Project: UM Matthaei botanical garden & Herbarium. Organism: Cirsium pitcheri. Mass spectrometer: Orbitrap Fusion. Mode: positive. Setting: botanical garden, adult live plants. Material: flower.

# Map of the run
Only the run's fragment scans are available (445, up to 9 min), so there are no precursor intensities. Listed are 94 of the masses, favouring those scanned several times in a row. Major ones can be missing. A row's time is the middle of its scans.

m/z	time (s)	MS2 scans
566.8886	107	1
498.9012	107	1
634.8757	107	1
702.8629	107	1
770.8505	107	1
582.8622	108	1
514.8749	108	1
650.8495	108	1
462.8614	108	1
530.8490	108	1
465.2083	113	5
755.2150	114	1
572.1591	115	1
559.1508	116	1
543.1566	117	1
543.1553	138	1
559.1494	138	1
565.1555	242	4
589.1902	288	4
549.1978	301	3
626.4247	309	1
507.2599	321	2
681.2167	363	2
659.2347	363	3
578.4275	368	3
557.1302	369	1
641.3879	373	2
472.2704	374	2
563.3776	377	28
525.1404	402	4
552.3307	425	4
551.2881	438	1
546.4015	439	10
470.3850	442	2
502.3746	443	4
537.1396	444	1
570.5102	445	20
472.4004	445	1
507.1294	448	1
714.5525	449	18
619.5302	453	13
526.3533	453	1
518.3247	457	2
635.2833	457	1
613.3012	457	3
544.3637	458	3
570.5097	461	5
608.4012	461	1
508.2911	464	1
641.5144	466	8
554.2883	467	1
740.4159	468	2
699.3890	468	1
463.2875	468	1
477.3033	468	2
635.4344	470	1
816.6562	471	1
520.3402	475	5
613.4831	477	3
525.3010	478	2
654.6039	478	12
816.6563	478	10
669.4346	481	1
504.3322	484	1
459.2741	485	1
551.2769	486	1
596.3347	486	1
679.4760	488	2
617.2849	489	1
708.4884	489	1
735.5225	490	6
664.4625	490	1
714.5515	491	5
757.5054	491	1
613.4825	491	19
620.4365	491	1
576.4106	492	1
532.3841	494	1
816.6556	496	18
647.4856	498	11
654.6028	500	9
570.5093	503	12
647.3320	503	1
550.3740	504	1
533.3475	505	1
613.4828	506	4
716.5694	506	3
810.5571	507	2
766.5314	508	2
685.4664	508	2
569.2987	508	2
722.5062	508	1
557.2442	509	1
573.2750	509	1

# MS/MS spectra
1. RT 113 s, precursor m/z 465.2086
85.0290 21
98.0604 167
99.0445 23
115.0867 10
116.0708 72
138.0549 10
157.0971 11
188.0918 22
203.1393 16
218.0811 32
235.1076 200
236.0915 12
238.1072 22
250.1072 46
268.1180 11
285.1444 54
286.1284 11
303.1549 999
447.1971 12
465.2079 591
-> [M+H]+ of C19H32N2O11; a weak lead is COC1=C(NC(CCC(N)=O)COC2OC(CO)C(O)C(O)C2O)CC(O)(CO)CC1=O or something close to it. Confidence 0.51.
Assigned peaks: 465.2079: precursor | 303.1549: C13H23N2O6+ (loss of C6H10O5) | 285.1444: C13H21N2O5+ (loss of C6H12O6) | 250.1072: C13H16NO4+ | 235.1076: C12H15N2O3+ | 116.0708: C5H10NO2+ | 98.0604: C5H8NO+
Ranked candidates for C19H32N2O11 [M+H]+: COC1=C(NC(CCC(N)=O)COC2OC(CO)C(O)C(O)C2O)CC(O)(CO)CC1=O: 0.38 | COC1=C(NC(CCC(N)=O)COC2C(CO)OC(O)C(O)C2O)CC(O)(CO)CC1=O: 0.18 | COC1=C(NC(CO)CCC(N)=O)CC(CO)(OC2C(CO)OC(O)C(O)C2O)CC1=O: 0.03 | other: 0.41

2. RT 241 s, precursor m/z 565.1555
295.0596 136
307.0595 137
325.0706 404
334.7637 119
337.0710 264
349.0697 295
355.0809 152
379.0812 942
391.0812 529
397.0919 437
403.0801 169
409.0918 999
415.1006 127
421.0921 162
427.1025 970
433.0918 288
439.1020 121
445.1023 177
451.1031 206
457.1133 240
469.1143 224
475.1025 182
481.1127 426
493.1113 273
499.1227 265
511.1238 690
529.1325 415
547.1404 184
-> [M+H]+ of Isoschaftoside (C26H28O14); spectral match. O1CC(O)C(O)C(O)C1c1c(O)c(C2OC(CO)C(O)C(O)C2O)c2oc(-c3ccc(O)cc3)cc(=O)c2c1O Alternative with the same formula: Schaftoside (O=c1cc(-c2ccc(O)cc2)oc2c(C3OCC(O)C(O)C3O)c(O)c(C3OC(CO)C(O)C(O)C3O)c(O)c12). Class: Phenylpropanoids and polyketides > Flavonoids.
Assigned peaks: 529.1325: C26H25O12+ (loss of 2 H2O) | 511.1238: C26H23O11+ (loss of 3 H2O) | 499.1227: C25H23O11+ | 493.1113: C26H21O10+ | 481.1127: C25H21O10+ | 475.1025: C26H19O9+ | 469.1143: C24H21O10+ | 451.1031: C24H19O9+ | 439.1020: C23H19O9+ | 433.0918: C24H17O8+ | 427.1025: C22H19O9+ (loss of C4H10O5) | 421.0921: C23H17O8+ | 415.1006: C21H19O9+ (loss of C5H10O5) | 403.0801: C23H15O7+ | 397.0919: C21H17O8+ (loss of C5H12O6) | 355.0809: C19H15O7+ | 337.0710: C19H13O6+ | 325.0706: C18H13O6+ | 307.0595: C18H11O5+ | 295.0596: C17H11O5+

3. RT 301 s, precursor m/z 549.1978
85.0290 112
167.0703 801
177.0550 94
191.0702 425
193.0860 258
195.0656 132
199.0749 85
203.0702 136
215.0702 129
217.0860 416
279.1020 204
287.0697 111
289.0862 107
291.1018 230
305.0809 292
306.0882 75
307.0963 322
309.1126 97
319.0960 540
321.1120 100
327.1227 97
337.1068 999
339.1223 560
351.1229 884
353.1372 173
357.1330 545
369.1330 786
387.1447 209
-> [M+H]+ of C27H32O12; a weak lead is COc1cc(C2Oc3c(OC)cc(C=CC=O)cc3C2COC2OC(CO)C(O)C(O)C2O)cc(OC)c1O or something close to it. Confidence 0.51. Likely class: 2-arylbenzofuran flavonoids.
Assigned peaks: 387.1447: C21H23O7+ (loss of C6H10O5) | 369.1330: C21H21O6+ (loss of C6H12O6) | 357.1330: C20H21O6+ (loss of C7H12O6) | 353.1372: C21H21O5+ (loss of C6H12O7) | 351.1229: C21H19O5+ (loss of C6H14O7) | 339.1223: C20H19O5+ | 337.1068: C20H17O5+ | 327.1227: C19H19O5+ | 321.1120: C20H17O4+ | 309.1126: C19H17O4+ | 307.0963: C19H15O4+ | 291.1018: C19H15O3+ | 289.0862: C19H13O3+ | 287.0697: C19H11O3+ | 279.1020: C18H15O3+ | 217.0860: C13H13O3+ | 215.0702: C13H11O3+ | 203.0702: C12H11O3+ | 199.0749: C13H11O2+ | 195.0656: C10H11O4+ | 193.0860: C11H13O3+ | 191.0702: C11H11O3+ | 177.0550: C10H9O3+ | 167.0703: C9H11O3+ | 85.0290: C4H5O2+
Ranked candidates for C27H32O12 [M+H]+: COc1cc(C2Oc3c(OC)cc(C=CC=O)cc3C2COC2OC(CO)C(O)C(O)C2O)cc(OC)c1O: 0.29 | other: 0.71

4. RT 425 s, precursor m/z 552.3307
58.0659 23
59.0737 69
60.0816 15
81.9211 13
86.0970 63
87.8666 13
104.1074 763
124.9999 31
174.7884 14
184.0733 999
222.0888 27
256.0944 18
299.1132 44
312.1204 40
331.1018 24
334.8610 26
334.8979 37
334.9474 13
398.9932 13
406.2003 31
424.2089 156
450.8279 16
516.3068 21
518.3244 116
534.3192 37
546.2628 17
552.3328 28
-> A weak lead: LPC 18:2;O2, C26H50NO9P, [M+H]+. Confidence 0.90.
Assigned peaks: 552.3328: precursor | 424.2089: C18H35NO8P+ (loss of C8H16O) | 312.1204: C11H23NO7P+ | 184.0733: C5H15NO4P+ | 104.1074: C5H14NO+ | 86.0970: C5H12N+

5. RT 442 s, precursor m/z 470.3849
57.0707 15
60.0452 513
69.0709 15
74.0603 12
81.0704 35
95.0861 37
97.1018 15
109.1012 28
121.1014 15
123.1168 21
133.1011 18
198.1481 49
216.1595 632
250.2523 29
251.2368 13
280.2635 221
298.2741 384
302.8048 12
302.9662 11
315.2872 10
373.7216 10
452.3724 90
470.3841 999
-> A weak lead: Cer 27:2;O4, C27H51NO5, [M+H]+. Confidence 0.57.
Assigned peaks: 470.3841: precursor | 452.3724: C27H50NO4+ (loss of H2O) | 298.2741: C18H36NO2+ (loss of C9H16O3) | 280.2635: C18H34NO+ (loss of C9H18O4) | 250.2523: C17H32N+ | 216.1595: C11H22NO3+ | 198.1481: C11H20NO2+ | 109.1012: C8H13+ | 95.0861: C7H11+ | 81.0704: C6H9+ | 60.0452: C2H6NO+

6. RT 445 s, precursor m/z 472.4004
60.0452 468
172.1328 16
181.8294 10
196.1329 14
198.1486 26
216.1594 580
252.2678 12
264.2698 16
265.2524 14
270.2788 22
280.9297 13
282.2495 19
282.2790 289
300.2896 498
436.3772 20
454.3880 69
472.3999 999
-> A weak lead: Cer 27:1;O4, C27H53NO5, [M+H]+. Confidence 0.66.
Assigned peaks: 472.3999: precursor | 454.3880: C27H52NO4+ (loss of H2O) | 300.2896: C18H38NO2+ (loss of C9H16O3) | 282.2790: C18H36NO+ (loss of C9H18O4) | 216.1594: C11H22NO3+ | 198.1486: C11H20NO2+ | 60.0452: C2H6NO+

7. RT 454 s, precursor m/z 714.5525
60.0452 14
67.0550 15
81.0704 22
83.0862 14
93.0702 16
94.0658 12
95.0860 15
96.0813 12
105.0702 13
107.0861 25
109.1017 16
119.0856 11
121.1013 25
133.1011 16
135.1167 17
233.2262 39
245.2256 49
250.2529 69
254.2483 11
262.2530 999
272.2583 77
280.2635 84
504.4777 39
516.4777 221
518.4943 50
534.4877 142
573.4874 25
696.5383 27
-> A weak lead: HexCer 34:2;O3, C40H75NO9, [M+H]+. Confidence 0.63.
Assigned peaks: 534.4877: C34H64NO3+ (loss of C6H12O6) | 518.4943: C34H64NO2+ (loss of C6H12O7) | 516.4777: C34H62NO2+ (loss of C6H14O7) | 280.2635: C18H34NO+ | 272.2583: C16H34NO2+ | 262.2530: C18H32N+ | 250.2529: C17H32N+ | 245.2256: C18H29+

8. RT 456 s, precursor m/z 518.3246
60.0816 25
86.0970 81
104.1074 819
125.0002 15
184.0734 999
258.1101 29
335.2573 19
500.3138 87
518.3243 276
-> Fragments are those of a lysophosphatidylcholine. Mass fits LPC 18:3, C26H48NO7P, as [M+H]+.
Assigned peaks: 518.3243: precursor | 500.3138: C26H47NO6P+ (loss of H2O) | 184.0734: C5H15NO4P+ | 104.1074: C5H14NO+ | 86.0970: C5H12N+

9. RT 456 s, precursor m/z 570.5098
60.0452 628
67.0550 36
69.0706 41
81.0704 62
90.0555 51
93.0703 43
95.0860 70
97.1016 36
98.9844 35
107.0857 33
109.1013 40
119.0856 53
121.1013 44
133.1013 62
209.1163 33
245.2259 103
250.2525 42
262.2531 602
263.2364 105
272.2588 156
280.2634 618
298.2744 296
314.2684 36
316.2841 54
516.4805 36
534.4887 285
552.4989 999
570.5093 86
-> Likely formula C34H67NO5 ([M+H]+, ion C34H68NO5+). Confidence 1.00.
Assigned peaks: 570.5093: precursor | 552.4989: C34H66NO4+ (loss of H2O) | 534.4887: C34H64NO3+ (loss of 2 H2O) | 316.2841: C18H38NO3+ | 298.2744: C18H36NO2+ | 280.2634: C18H34NO+ | 272.2588: C16H34NO2+ | 263.2364: C18H31O+ | 262.2531: C18H32N+ | 250.2525: C17H32N+ | 245.2259: C18H29+ | 133.1013: C10H13+ | 121.1013: C9H13+ | 119.0856: C9H11+ | 95.0860: C7H11+ | 93.0703: C7H9+ | 90.0555: C3H8NO2+ | 81.0704: C6H9+ | 69.0706: C5H9+ | 60.0452: C2H6NO+

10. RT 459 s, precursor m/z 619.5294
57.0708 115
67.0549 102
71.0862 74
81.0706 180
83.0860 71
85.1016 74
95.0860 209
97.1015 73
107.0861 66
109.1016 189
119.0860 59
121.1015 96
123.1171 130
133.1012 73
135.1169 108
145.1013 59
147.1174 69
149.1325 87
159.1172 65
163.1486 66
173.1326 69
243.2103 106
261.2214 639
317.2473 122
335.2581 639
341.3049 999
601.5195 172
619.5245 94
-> Likely formula C39H70O5 ([M+H]+, ion C39H71O5+). Confidence 1.00.
Assigned peaks: 619.5245: precursor | 601.5195: C39H69O4+ (loss of H2O) | 341.3049: C21H41O3+ | 335.2581: C21H35O3+ | 317.2473: C21H33O2+ | 261.2214: C18H29O+ | 243.2103: C18H27+ | 173.1326: C13H17+ | 163.1486: C12H19+ | 159.1172: C12H15+ | 149.1325: C11H17+ | 147.1174: C11H15+ | 145.1013: C11H13+ | 135.1169: C10H15+ | 133.1012: C10H13+ | 123.1171: C9H15+ | 121.1015: C9H13+ | 119.0860: C9H11+ | 109.1016: C8H13+ | 107.0861: C8H11+ | 97.1015: C7H13+ | 95.0860: C7H11+ | 85.1016: C6H13+ | 83.0860: C6H11+ | 81.0706: C6H9+ | 71.0862: C5H11+ | 67.0549: C5H7+ | 57.0708: C4H9+

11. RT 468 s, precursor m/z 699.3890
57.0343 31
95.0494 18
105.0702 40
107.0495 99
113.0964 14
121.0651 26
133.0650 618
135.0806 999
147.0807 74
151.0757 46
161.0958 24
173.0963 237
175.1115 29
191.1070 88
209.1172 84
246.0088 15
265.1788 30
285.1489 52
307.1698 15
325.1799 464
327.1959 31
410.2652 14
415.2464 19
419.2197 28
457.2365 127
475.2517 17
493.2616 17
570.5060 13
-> [M+H]+ of C43H54O8; a weak lead is CCCCOCC(O)COc1ccc(C(C)(C)c2ccc(OCC(O)COc3ccc(C(C)(C)c4ccc(OCC5CO5)cc4)cc3)cc2)cc1 or something close to it. Confidence 0.52.
Assigned peaks: 457.2365: C30H33O4+ | 325.1799: C21H25O3+ | 285.1489: C18H21O3+ | 209.1172: C12H17O3+ | 191.1070: C12H15O2+ | 173.0963: C12H13O+ | 151.0757: C9H11O2+ | 147.0807: C10H11O+ | 135.0806: C9H11O+ | 133.0650: C9H9O+ | 107.0495: C7H7O+
Ranked candidates for C43H54O8 [M+H]+: CCCCOCC(O)COc1ccc(C(C)(C)c2ccc(OCC(O)COc3ccc(C(C)(C)c4ccc(OCC5CO5)cc4)cc3)cc2)cc1: 0.40 | CC(C)COCC(O)COc1ccc(C(C)(C)c2ccc(OCC(O)COc3ccc(C(C)(C)c4ccc(OCC5CO5)cc4)cc3)cc2)cc1: 0.12 | other: 0.48

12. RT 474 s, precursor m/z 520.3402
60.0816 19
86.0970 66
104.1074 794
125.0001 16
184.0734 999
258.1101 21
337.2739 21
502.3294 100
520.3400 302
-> lysophosphatidylcholine; LPC 18:2; C26H50NO7P; [M+H]+. Double-bond position and branching are not determined.
Assigned peaks: 520.3400: precursor | 502.3294: C26H49NO6P+ (loss of H2O) | 184.0734: C5H15NO4P+ | 104.1074: C5H14NO+ | 86.0970: C5H12N+

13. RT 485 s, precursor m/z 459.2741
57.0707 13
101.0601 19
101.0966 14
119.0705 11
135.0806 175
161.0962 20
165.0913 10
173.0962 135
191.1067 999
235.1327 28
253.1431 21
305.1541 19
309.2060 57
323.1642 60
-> [M+H]+ of C27H38O6, probably CCCCOCCOCC(O)COc1ccc(C(C)(C)c2ccc(OCC3CO3)cc2)cc1. Confidence 0.71.
Assigned peaks: 309.2060: C18H29O4+ from *C(C)(C)c1ccc(OCC(O)COCCOCCCC)cc1 | 191.1067: C12H15O2+ from *C(C)(C)c1ccc(OCC2CO2)cc1 | 173.0962: C12H13O+ | 135.0806: C9H11O+
Ranked candidates for C27H38O6 [M+H]+: CCCCOCCOCC(O)COc1ccc(C(C)(C)c2ccc(OCC3CO3)cc2)cc1: 0.71 | other: 0.29

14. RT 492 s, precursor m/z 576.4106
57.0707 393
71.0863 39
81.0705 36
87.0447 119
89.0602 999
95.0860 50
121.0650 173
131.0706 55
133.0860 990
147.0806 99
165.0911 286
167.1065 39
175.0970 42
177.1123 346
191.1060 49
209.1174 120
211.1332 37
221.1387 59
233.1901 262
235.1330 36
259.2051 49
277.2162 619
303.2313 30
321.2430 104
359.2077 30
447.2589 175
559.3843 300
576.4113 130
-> [M+NH4]+ of C30H54O9; best candidate, uncertain: Anapoe-X-114, CC(C)(C)CC(C)(C)c1ccc(OCCOCCOCCOCCOCCOCCOCCOCCO)cc1. Confidence 0.54.
Assigned peaks: 576.4113: precursor | 559.3843: C30H55O9+ (loss of NH3) | 447.2589: C22H39O9+ (loss of C8H19N) | 277.2162: C18H29O2+ | 259.2051: C18H27O+ | 233.1901: C16H25O+ | 221.1387: C10H21O5+ | 209.1174: C12H17O3+ | 191.1060: C12H15O2+ | 177.1123: C8H17O4+ | 175.0970: C8H15O4+ | 165.0911: C10H13O2+ | 147.0806: C10H11O+ | 133.0860: C6H13O3+ | 131.0706: C6H11O3+ | 121.0650: C8H9O+ | 95.0860: C7H11+ | 89.0602: C4H9O2+ | 87.0447: C4H7O2+ | 57.0707: C4H9+
Ranked candidates for C30H54O9 [M+NH4]+: Anapoe-X-114, CC(C)(C)CC(C)(C)c1ccc(OCCOCCOCCOCCOCCOCCOCCOCCO)cc1: 0.54 | CCCCCCCCc1ccc(OCCOCCOCCOCCOCCOCCOCCOCCO)cc1: 0.11 | other: 0.35

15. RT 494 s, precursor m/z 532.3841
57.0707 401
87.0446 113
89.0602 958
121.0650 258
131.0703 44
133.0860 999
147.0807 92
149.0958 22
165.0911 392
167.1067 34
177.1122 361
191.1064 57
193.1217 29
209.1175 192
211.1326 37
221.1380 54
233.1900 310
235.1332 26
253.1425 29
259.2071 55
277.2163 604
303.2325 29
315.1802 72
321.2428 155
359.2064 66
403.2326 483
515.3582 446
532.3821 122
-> [M+NH4]+ of C28H50O8, probably CC(C)(C)CC(C)(C)c1ccc(OCCOCCOCCOCCOCCOCCOCCO)cc1. Confidence 0.79. Likely class: Benzene and substituted derivatives.
Assigned peaks: 532.3821: precursor | 515.3582: C28H51O8+ (loss of NH3) | 403.2326: C20H35O8+ from *c1ccc(OCCOCCOCCOCCOCCOCCOCCO)cc1 | 359.2064: C18H31O7+ (loss of C10H23NO) | 315.1802: C16H27O6+ | 277.2163: C18H29O2+ from *CCOCCOc1ccc(C(C)(C)CC(C)(C)C)cc1 | 259.2071: C18H27O+ | 233.1900: C16H25O+ from *CCOc1ccc(C(C)(C)CC(C)(C)C)cc1 | 209.1175: C12H17O3+ | 191.1064: C12H15O2+ | 165.0911: C10H13O2+ | 147.0807: C10H11O+ | 131.0703: C6H11O3+ | 121.0650: C8H9O+ | 87.0446: C4H7O2+ | 57.0707: C4H9+ from *C(C)(C)C
Ranked candidates for C28H50O8 [M+NH4]+: CC(C)(C)CC(C)(C)c1ccc(OCCOCCOCCOCCOCCOCCOCCO)cc1: 0.79 | other: 0.21

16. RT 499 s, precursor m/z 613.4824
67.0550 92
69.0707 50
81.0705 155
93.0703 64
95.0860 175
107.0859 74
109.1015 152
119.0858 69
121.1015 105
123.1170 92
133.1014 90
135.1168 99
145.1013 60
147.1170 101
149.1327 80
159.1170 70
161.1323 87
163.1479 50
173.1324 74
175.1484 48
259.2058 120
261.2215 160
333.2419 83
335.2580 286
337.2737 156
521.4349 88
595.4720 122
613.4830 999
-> Likely formula C39H64O5 ([M+H]+, ion C39H65O5+). Confidence 0.98. Likely class: Glycerolipids.
Assigned peaks: 613.4830: precursor | 595.4720: C39H63O4+ (loss of H2O) | 521.4349: C36H57O2+ (loss of C3H8O3) | 337.2737: C21H37O3+ | 335.2580: C21H35O3+ | 333.2419: C21H33O3+ | 261.2215: C18H29O+ | 259.2058: C18H27O+ | 175.1484: C13H19+ | 173.1324: C13H17+ | 163.1479: C12H19+ | 161.1323: C12H17+ | 159.1170: C12H15+ | 149.1327: C11H17+ | 147.1170: C11H15+ | 145.1013: C11H13+ | 135.1168: C10H15+ | 133.1014: C10H13+ | 123.1170: C9H15+ | 121.1015: C9H13+ | 119.0858: C9H11+ | 109.1015: C8H13+ | 107.0859: C8H11+ | 95.0860: C7H11+ | 93.0703: C7H9+ | 81.0705: C6H9+ | 69.0707: C5H9+ | 67.0550: C5H7+

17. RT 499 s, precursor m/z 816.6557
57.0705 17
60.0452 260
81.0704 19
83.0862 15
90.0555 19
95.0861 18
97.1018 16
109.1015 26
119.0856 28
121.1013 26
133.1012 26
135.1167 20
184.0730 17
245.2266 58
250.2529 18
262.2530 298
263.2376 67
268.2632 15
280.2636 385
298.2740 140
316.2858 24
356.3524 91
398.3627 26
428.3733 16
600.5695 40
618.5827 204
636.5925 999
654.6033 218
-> A weak lead: HexCer 40:1;O4, C46H89NO10, [M+H]+. Confidence 0.68.
Assigned peaks: 654.6033: C40H80NO5+ (loss of C6H10O5) | 636.5925: C40H78NO4+ (loss of C6H12O6) | 618.5827: C40H76NO3+ (loss of C6H14O7) | 356.3524: C22H46NO2+ | 298.2740: C18H36NO2+ | 280.2636: C18H34NO+ | 263.2376: C18H31O+ | 262.2530: C18H32N+ | 245.2266: C18H29+ | 60.0452: C2H6NO+

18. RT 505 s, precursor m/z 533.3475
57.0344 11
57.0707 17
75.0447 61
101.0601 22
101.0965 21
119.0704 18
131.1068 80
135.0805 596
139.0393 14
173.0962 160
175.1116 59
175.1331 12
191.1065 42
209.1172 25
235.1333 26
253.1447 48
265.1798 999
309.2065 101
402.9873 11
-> [M+H]+ of C31H48O7, probably CCCCOCCOCC(O)COc1ccc(C(C)(C)c2ccc(OCC(O)COCCCC)cc2)cc1. Confidence 0.74. Likely class: Benzene and substituted derivatives.
Assigned peaks: 309.2065: C18H29O4+ from *C(C)(C)c1ccc(OCC(O)COCCOCCCC)cc1 | 265.1798: C16H25O3+ from *C(C)(C)c1ccc(OCC(O)COCCCC)cc1 | 253.1447: C14H21O4+ | 191.1065: C12H15O2+ | 175.1116: C12H15O+ | 173.0962: C12H13O+ | 135.0805: C9H11O+ | 131.1068: C7H15O2+ | 75.0447: C3H7O2+
Ranked candidates for C31H48O7 [M+H]+: CCCCOCCOCC(O)COc1ccc(C(C)(C)c2ccc(OCC(O)COCCCC)cc2)cc1: 0.74 | other: 0.26

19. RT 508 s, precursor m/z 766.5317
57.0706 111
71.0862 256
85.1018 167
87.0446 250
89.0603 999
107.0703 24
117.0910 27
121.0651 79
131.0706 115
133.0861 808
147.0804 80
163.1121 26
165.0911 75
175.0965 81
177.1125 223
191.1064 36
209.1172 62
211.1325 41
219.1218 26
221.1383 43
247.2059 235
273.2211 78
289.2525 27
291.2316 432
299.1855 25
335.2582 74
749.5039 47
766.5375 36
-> [M+NH4]+ of C39H72O13; a weak lead is CCCCCCCCCc1ccc(OCCOCCOCCOCCOCCOCCOCCOCCOCCOCCOCCOCCO)cc1 or something close to it. Confidence 0.52.
Assigned peaks: 766.5375: precursor | 749.5039: C39H73O13+ (loss of NH3) | 335.2582: C21H35O3+ | 291.2316: C19H31O2+ | 273.2211: C19H29O+ | 247.2059: C17H27O+ | 221.1383: C10H21O5+ | 211.1325: C12H19O3+ | 209.1172: C12H17O3+ | 177.1125: C8H17O4+ | 175.0965: C8H15O4+ | 165.0911: C10H13O2+ | 147.0804: C10H11O+ | 133.0861: C6H13O3+ | 131.0706: C6H11O3+ | 121.0651: C8H9O+ | 89.0603: C4H9O2+ | 87.0446: C4H7O2+ | 85.1018: C6H13+ | 71.0862: C5H11+ | 57.0706: C4H9+
Ranked candidates for C39H72O13 [M+NH4]+: CCCCCCCCCc1ccc(OCCOCCOCCOCCOCCOCCOCCOCCOCCOCCOCCOCCO)cc1: 0.33 | CCCCCCC(C)(C)c1ccc(OCCOCCOCCOCCOCCOCCOCCOCCOCCOCCOCCOCCO)cc1: 0.04 | other: 0.63

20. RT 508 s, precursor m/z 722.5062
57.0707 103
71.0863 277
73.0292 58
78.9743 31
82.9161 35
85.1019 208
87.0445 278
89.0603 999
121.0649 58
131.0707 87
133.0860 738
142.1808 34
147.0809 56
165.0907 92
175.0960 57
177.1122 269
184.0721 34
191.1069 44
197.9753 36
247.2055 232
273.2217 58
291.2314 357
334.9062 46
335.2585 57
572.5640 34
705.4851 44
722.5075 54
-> [M+NH4]+ of C37H68O12; a weak lead is CCCCCCCCCc1ccc(OCCOCCOCCOCCOCCOCCOCCOCCOCCOCCOCCO)cc1 or something close to it. Confidence 0.52. Likely class: Phenol ethers.
Assigned peaks: 722.5075: precursor | 335.2585: C21H35O3+ | 291.2314: C19H31O2+ | 273.2217: C19H29O+ | 247.2055: C17H27O+ | 191.1069: C12H15O2+ | 177.1122: C8H17O4+ | 175.0960: C8H15O4+ | 165.0907: C10H13O2+ | 147.0809: C10H11O+ | 133.0860: C6H13O3+ | 131.0707: C6H11O3+ | 121.0649: C8H9O+ | 89.0603: C4H9O2+ | 87.0445: C4H7O2+ | 85.1019: C6H13+ | 73.0292: C3H5O2+ | 71.0863: C5H11+ | 57.0707: C4H9+
Ranked candidates for C37H68O12 [M+NH4]+: CCCCCCCCCc1ccc(OCCOCCOCCOCCOCCOCCOCCOCCOCCOCCOCCO)cc1: 0.37 | CCCCCCC(C)(C)c1ccc(OCCOCCOCCOCCOCCOCCOCCOCCOCCOCCOCCO)cc1: 0.11 | CCC(C)CCC(CC)c1ccc(OCCOCCOCCOCCOCCOCCOCCOCCOCCOCCOCCO)cc1: 0.06 | other: 0.46

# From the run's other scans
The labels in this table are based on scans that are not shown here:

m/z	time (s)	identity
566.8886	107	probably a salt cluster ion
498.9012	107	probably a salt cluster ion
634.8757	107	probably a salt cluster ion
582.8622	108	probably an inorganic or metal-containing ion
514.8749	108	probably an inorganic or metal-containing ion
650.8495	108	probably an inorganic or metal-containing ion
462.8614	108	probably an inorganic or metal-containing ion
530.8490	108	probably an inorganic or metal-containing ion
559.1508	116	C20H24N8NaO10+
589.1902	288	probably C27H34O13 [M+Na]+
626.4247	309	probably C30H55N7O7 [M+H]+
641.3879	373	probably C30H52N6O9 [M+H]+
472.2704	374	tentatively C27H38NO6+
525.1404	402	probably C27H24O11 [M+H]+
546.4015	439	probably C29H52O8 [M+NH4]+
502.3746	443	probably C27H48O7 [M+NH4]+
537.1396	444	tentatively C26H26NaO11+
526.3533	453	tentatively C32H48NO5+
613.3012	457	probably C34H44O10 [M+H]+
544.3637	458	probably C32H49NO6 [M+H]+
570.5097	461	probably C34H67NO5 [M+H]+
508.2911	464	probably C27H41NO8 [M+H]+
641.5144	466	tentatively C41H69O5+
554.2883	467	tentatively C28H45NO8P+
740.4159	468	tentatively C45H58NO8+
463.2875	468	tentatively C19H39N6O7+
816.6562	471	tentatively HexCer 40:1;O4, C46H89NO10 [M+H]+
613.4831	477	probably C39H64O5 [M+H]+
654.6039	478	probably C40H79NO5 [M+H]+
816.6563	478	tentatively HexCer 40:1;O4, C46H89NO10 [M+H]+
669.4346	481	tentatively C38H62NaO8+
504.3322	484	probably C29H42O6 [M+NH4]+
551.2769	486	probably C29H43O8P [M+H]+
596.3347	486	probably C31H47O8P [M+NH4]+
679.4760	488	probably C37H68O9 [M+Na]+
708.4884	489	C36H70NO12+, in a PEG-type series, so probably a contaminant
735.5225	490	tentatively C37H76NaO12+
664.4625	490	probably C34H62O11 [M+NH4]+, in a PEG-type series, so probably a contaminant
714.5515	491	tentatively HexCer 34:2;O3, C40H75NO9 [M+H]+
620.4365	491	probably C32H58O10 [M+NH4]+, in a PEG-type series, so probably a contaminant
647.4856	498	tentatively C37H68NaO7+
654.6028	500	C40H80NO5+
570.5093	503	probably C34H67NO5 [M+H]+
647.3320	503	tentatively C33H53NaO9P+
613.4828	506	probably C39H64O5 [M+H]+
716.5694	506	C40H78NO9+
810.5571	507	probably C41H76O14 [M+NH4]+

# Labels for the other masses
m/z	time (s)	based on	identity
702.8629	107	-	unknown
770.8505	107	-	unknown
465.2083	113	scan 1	tentatively COC1=C(NC(CCC(N)=O)COC2OC(CO)C(O)C(O)C2O)CC(O)(CO)CC1=O or an isomer, C19H32N2O11 [M+H]+
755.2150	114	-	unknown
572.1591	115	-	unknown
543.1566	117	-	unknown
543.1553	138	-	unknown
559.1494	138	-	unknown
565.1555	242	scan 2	putatively Isoschaftoside or an isomer, C26H28O14 [M+H]+
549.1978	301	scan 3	tentatively COc1cc(C2Oc3c(OC)cc(C=CC=O)cc3C2COC2OC(CO)C(O)C(O)C2O)cc(OC)c1O or an isomer, C27H32O12 [M+H]+
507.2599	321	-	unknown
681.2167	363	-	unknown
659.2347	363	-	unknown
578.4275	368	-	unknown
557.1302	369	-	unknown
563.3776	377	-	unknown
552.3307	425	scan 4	tentatively LPC 18:2;O2, C26H50NO9P [M+H]+
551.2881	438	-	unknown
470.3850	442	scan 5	tentatively Cer 27:2;O4, C27H51NO5 [M+H]+
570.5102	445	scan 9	probably C34H67NO5 [M+H]+
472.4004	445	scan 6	tentatively Cer 27:1;O4, C27H53NO5 [M+H]+
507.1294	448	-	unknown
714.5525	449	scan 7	tentatively HexCer 34:2;O3, C40H75NO9 [M+H]+
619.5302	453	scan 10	probably C39H70O5 [M+H]+
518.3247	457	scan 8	LPC 18:3, C26H48NO7P [M+H]+
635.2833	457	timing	probably [M+Na]+ of the molecule that gives 613.3012 (C34H44O10)
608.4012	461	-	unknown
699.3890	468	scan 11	tentatively CCCCOCC(O)COc1ccc(C(C)(C)c2ccc(OCC(O)COc3ccc(C(C)(C)c4ccc(OCC5CO5)cc4)cc3)cc2)cc1 or an isomer, C43H54O8 [M+H]+
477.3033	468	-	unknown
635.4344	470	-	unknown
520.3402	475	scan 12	LPC 18:2, C26H50NO7P [M+H]+
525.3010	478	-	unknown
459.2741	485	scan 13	likely CCCCOCCOCC(O)COc1ccc(C(C)(C)c2ccc(OCC3CO3)cc2)cc1, C27H38O6 [M+H]+, usually a lab contaminant
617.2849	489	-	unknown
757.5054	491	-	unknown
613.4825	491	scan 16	probably C39H64O5 [M+H]+
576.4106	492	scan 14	tentatively Anapoe-X-114, C30H54O9 [M+NH4]+, usually a lab contaminant
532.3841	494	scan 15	likely CC(C)(C)CC(C)(C)c1ccc(OCCOCCOCCOCCOCCOCCOCCO)cc1, C28H50O8 [M+NH4]+, usually a lab contaminant
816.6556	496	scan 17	tentatively HexCer 40:1;O4, C46H89NO10 [M+H]+
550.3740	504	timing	probably [M+NH4]+ of the molecule that gives 533.3475 (C31H48O7), usually a lab contaminant
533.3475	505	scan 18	likely CCCCOCCOCC(O)COc1ccc(C(C)(C)c2ccc(OCC(O)COCCCC)cc2)cc1, C31H48O7 [M+H]+, usually a lab contaminant
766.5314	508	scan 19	tentatively CCCCCCCCCc1ccc(OCCOCCOCCOCCOCCOCCOCCOCCOCCOCCOCCOCCO)cc1 or an isomer, C39H72O13 [M+NH4]+, usually a lab contaminant
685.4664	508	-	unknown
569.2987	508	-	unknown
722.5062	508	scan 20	tentatively CCCCCCCCCc1ccc(OCCOCCOCCOCCOCCOCCOCCOCCOCCOCCOCCO)cc1 or an isomer, C37H68O12 [M+NH4]+, usually a lab contaminant
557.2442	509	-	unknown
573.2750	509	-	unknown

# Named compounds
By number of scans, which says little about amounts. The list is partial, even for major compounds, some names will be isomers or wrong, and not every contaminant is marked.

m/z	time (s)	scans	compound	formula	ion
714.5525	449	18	tentatively HexCer 34:2;O3	C40H75NO9	[M+H]+
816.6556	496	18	tentatively HexCer 40:1;O4	C46H89NO10	[M+H]+
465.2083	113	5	tentatively COC1=C(NC(CCC(N)=O)COC2OC(CO)C(O)C(O)C2O)CC(O)(CO)CC1=O or an isomer	C19H32N2O11	[M+H]+
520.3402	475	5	LPC 18:2	C26H50NO7P	[M+H]+
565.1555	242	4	putatively Isoschaftoside or an isomer	C26H28O14	[M+H]+
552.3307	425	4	tentatively LPC 18:2;O2	C26H50NO9P	[M+H]+
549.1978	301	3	tentatively COc1cc(C2Oc3c(OC)cc(C=CC=O)cc3C2COC2OC(CO)C(O)C(O)C2O)cc(OC)c1O or an isomer	C27H32O12	[M+H]+
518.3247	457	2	LPC 18:3	C26H48NO7P	[M+H]+
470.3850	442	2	tentatively Cer 27:2;O4	C27H51NO5	[M+H]+
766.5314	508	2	tentatively CCCCCCCCCc1ccc(OCCOCCOCCOCCOCCOCCOCCOCCOCCOCCOCCOCCO)cc1 or an isomer, usually a lab contaminant	C39H72O13	[M+NH4]+
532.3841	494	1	likely CC(C)(C)CC(C)(C)c1ccc(OCCOCCOCCOCCOCCOCCOCCO)cc1, usually a lab contaminant	C28H50O8	[M+NH4]+
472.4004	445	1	tentatively Cer 27:1;O4	C27H53NO5	[M+H]+
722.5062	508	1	tentatively CCCCCCCCCc1ccc(OCCOCCOCCOCCOCCOCCOCCOCCOCCOCCOCCO)cc1 or an isomer, usually a lab contaminant	C37H68O12	[M+NH4]+
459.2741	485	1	likely CCCCOCCOCC(O)COc1ccc(C(C)(C)c2ccc(OCC3CO3)cc2)cc1, usually a lab contaminant	C27H38O6	[M+H]+
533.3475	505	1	likely CCCCOCCOCC(O)COc1ccc(C(C)(C)c2ccc(OCC(O)COCCCC)cc2)cc1, usually a lab contaminant	C31H48O7	[M+H]+
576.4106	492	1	tentatively Anapoe-X-114, usually a lab contaminant	C30H54O9	[M+NH4]+
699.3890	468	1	tentatively CCCCOCC(O)COc1ccc(C(C)(C)c2ccc(OCC(O)COc3ccc(C(C)(C)c4ccc(OCC5CO5)cc4)cc3)cc2)cc1 or an isomer	C43H54O8	[M+H]+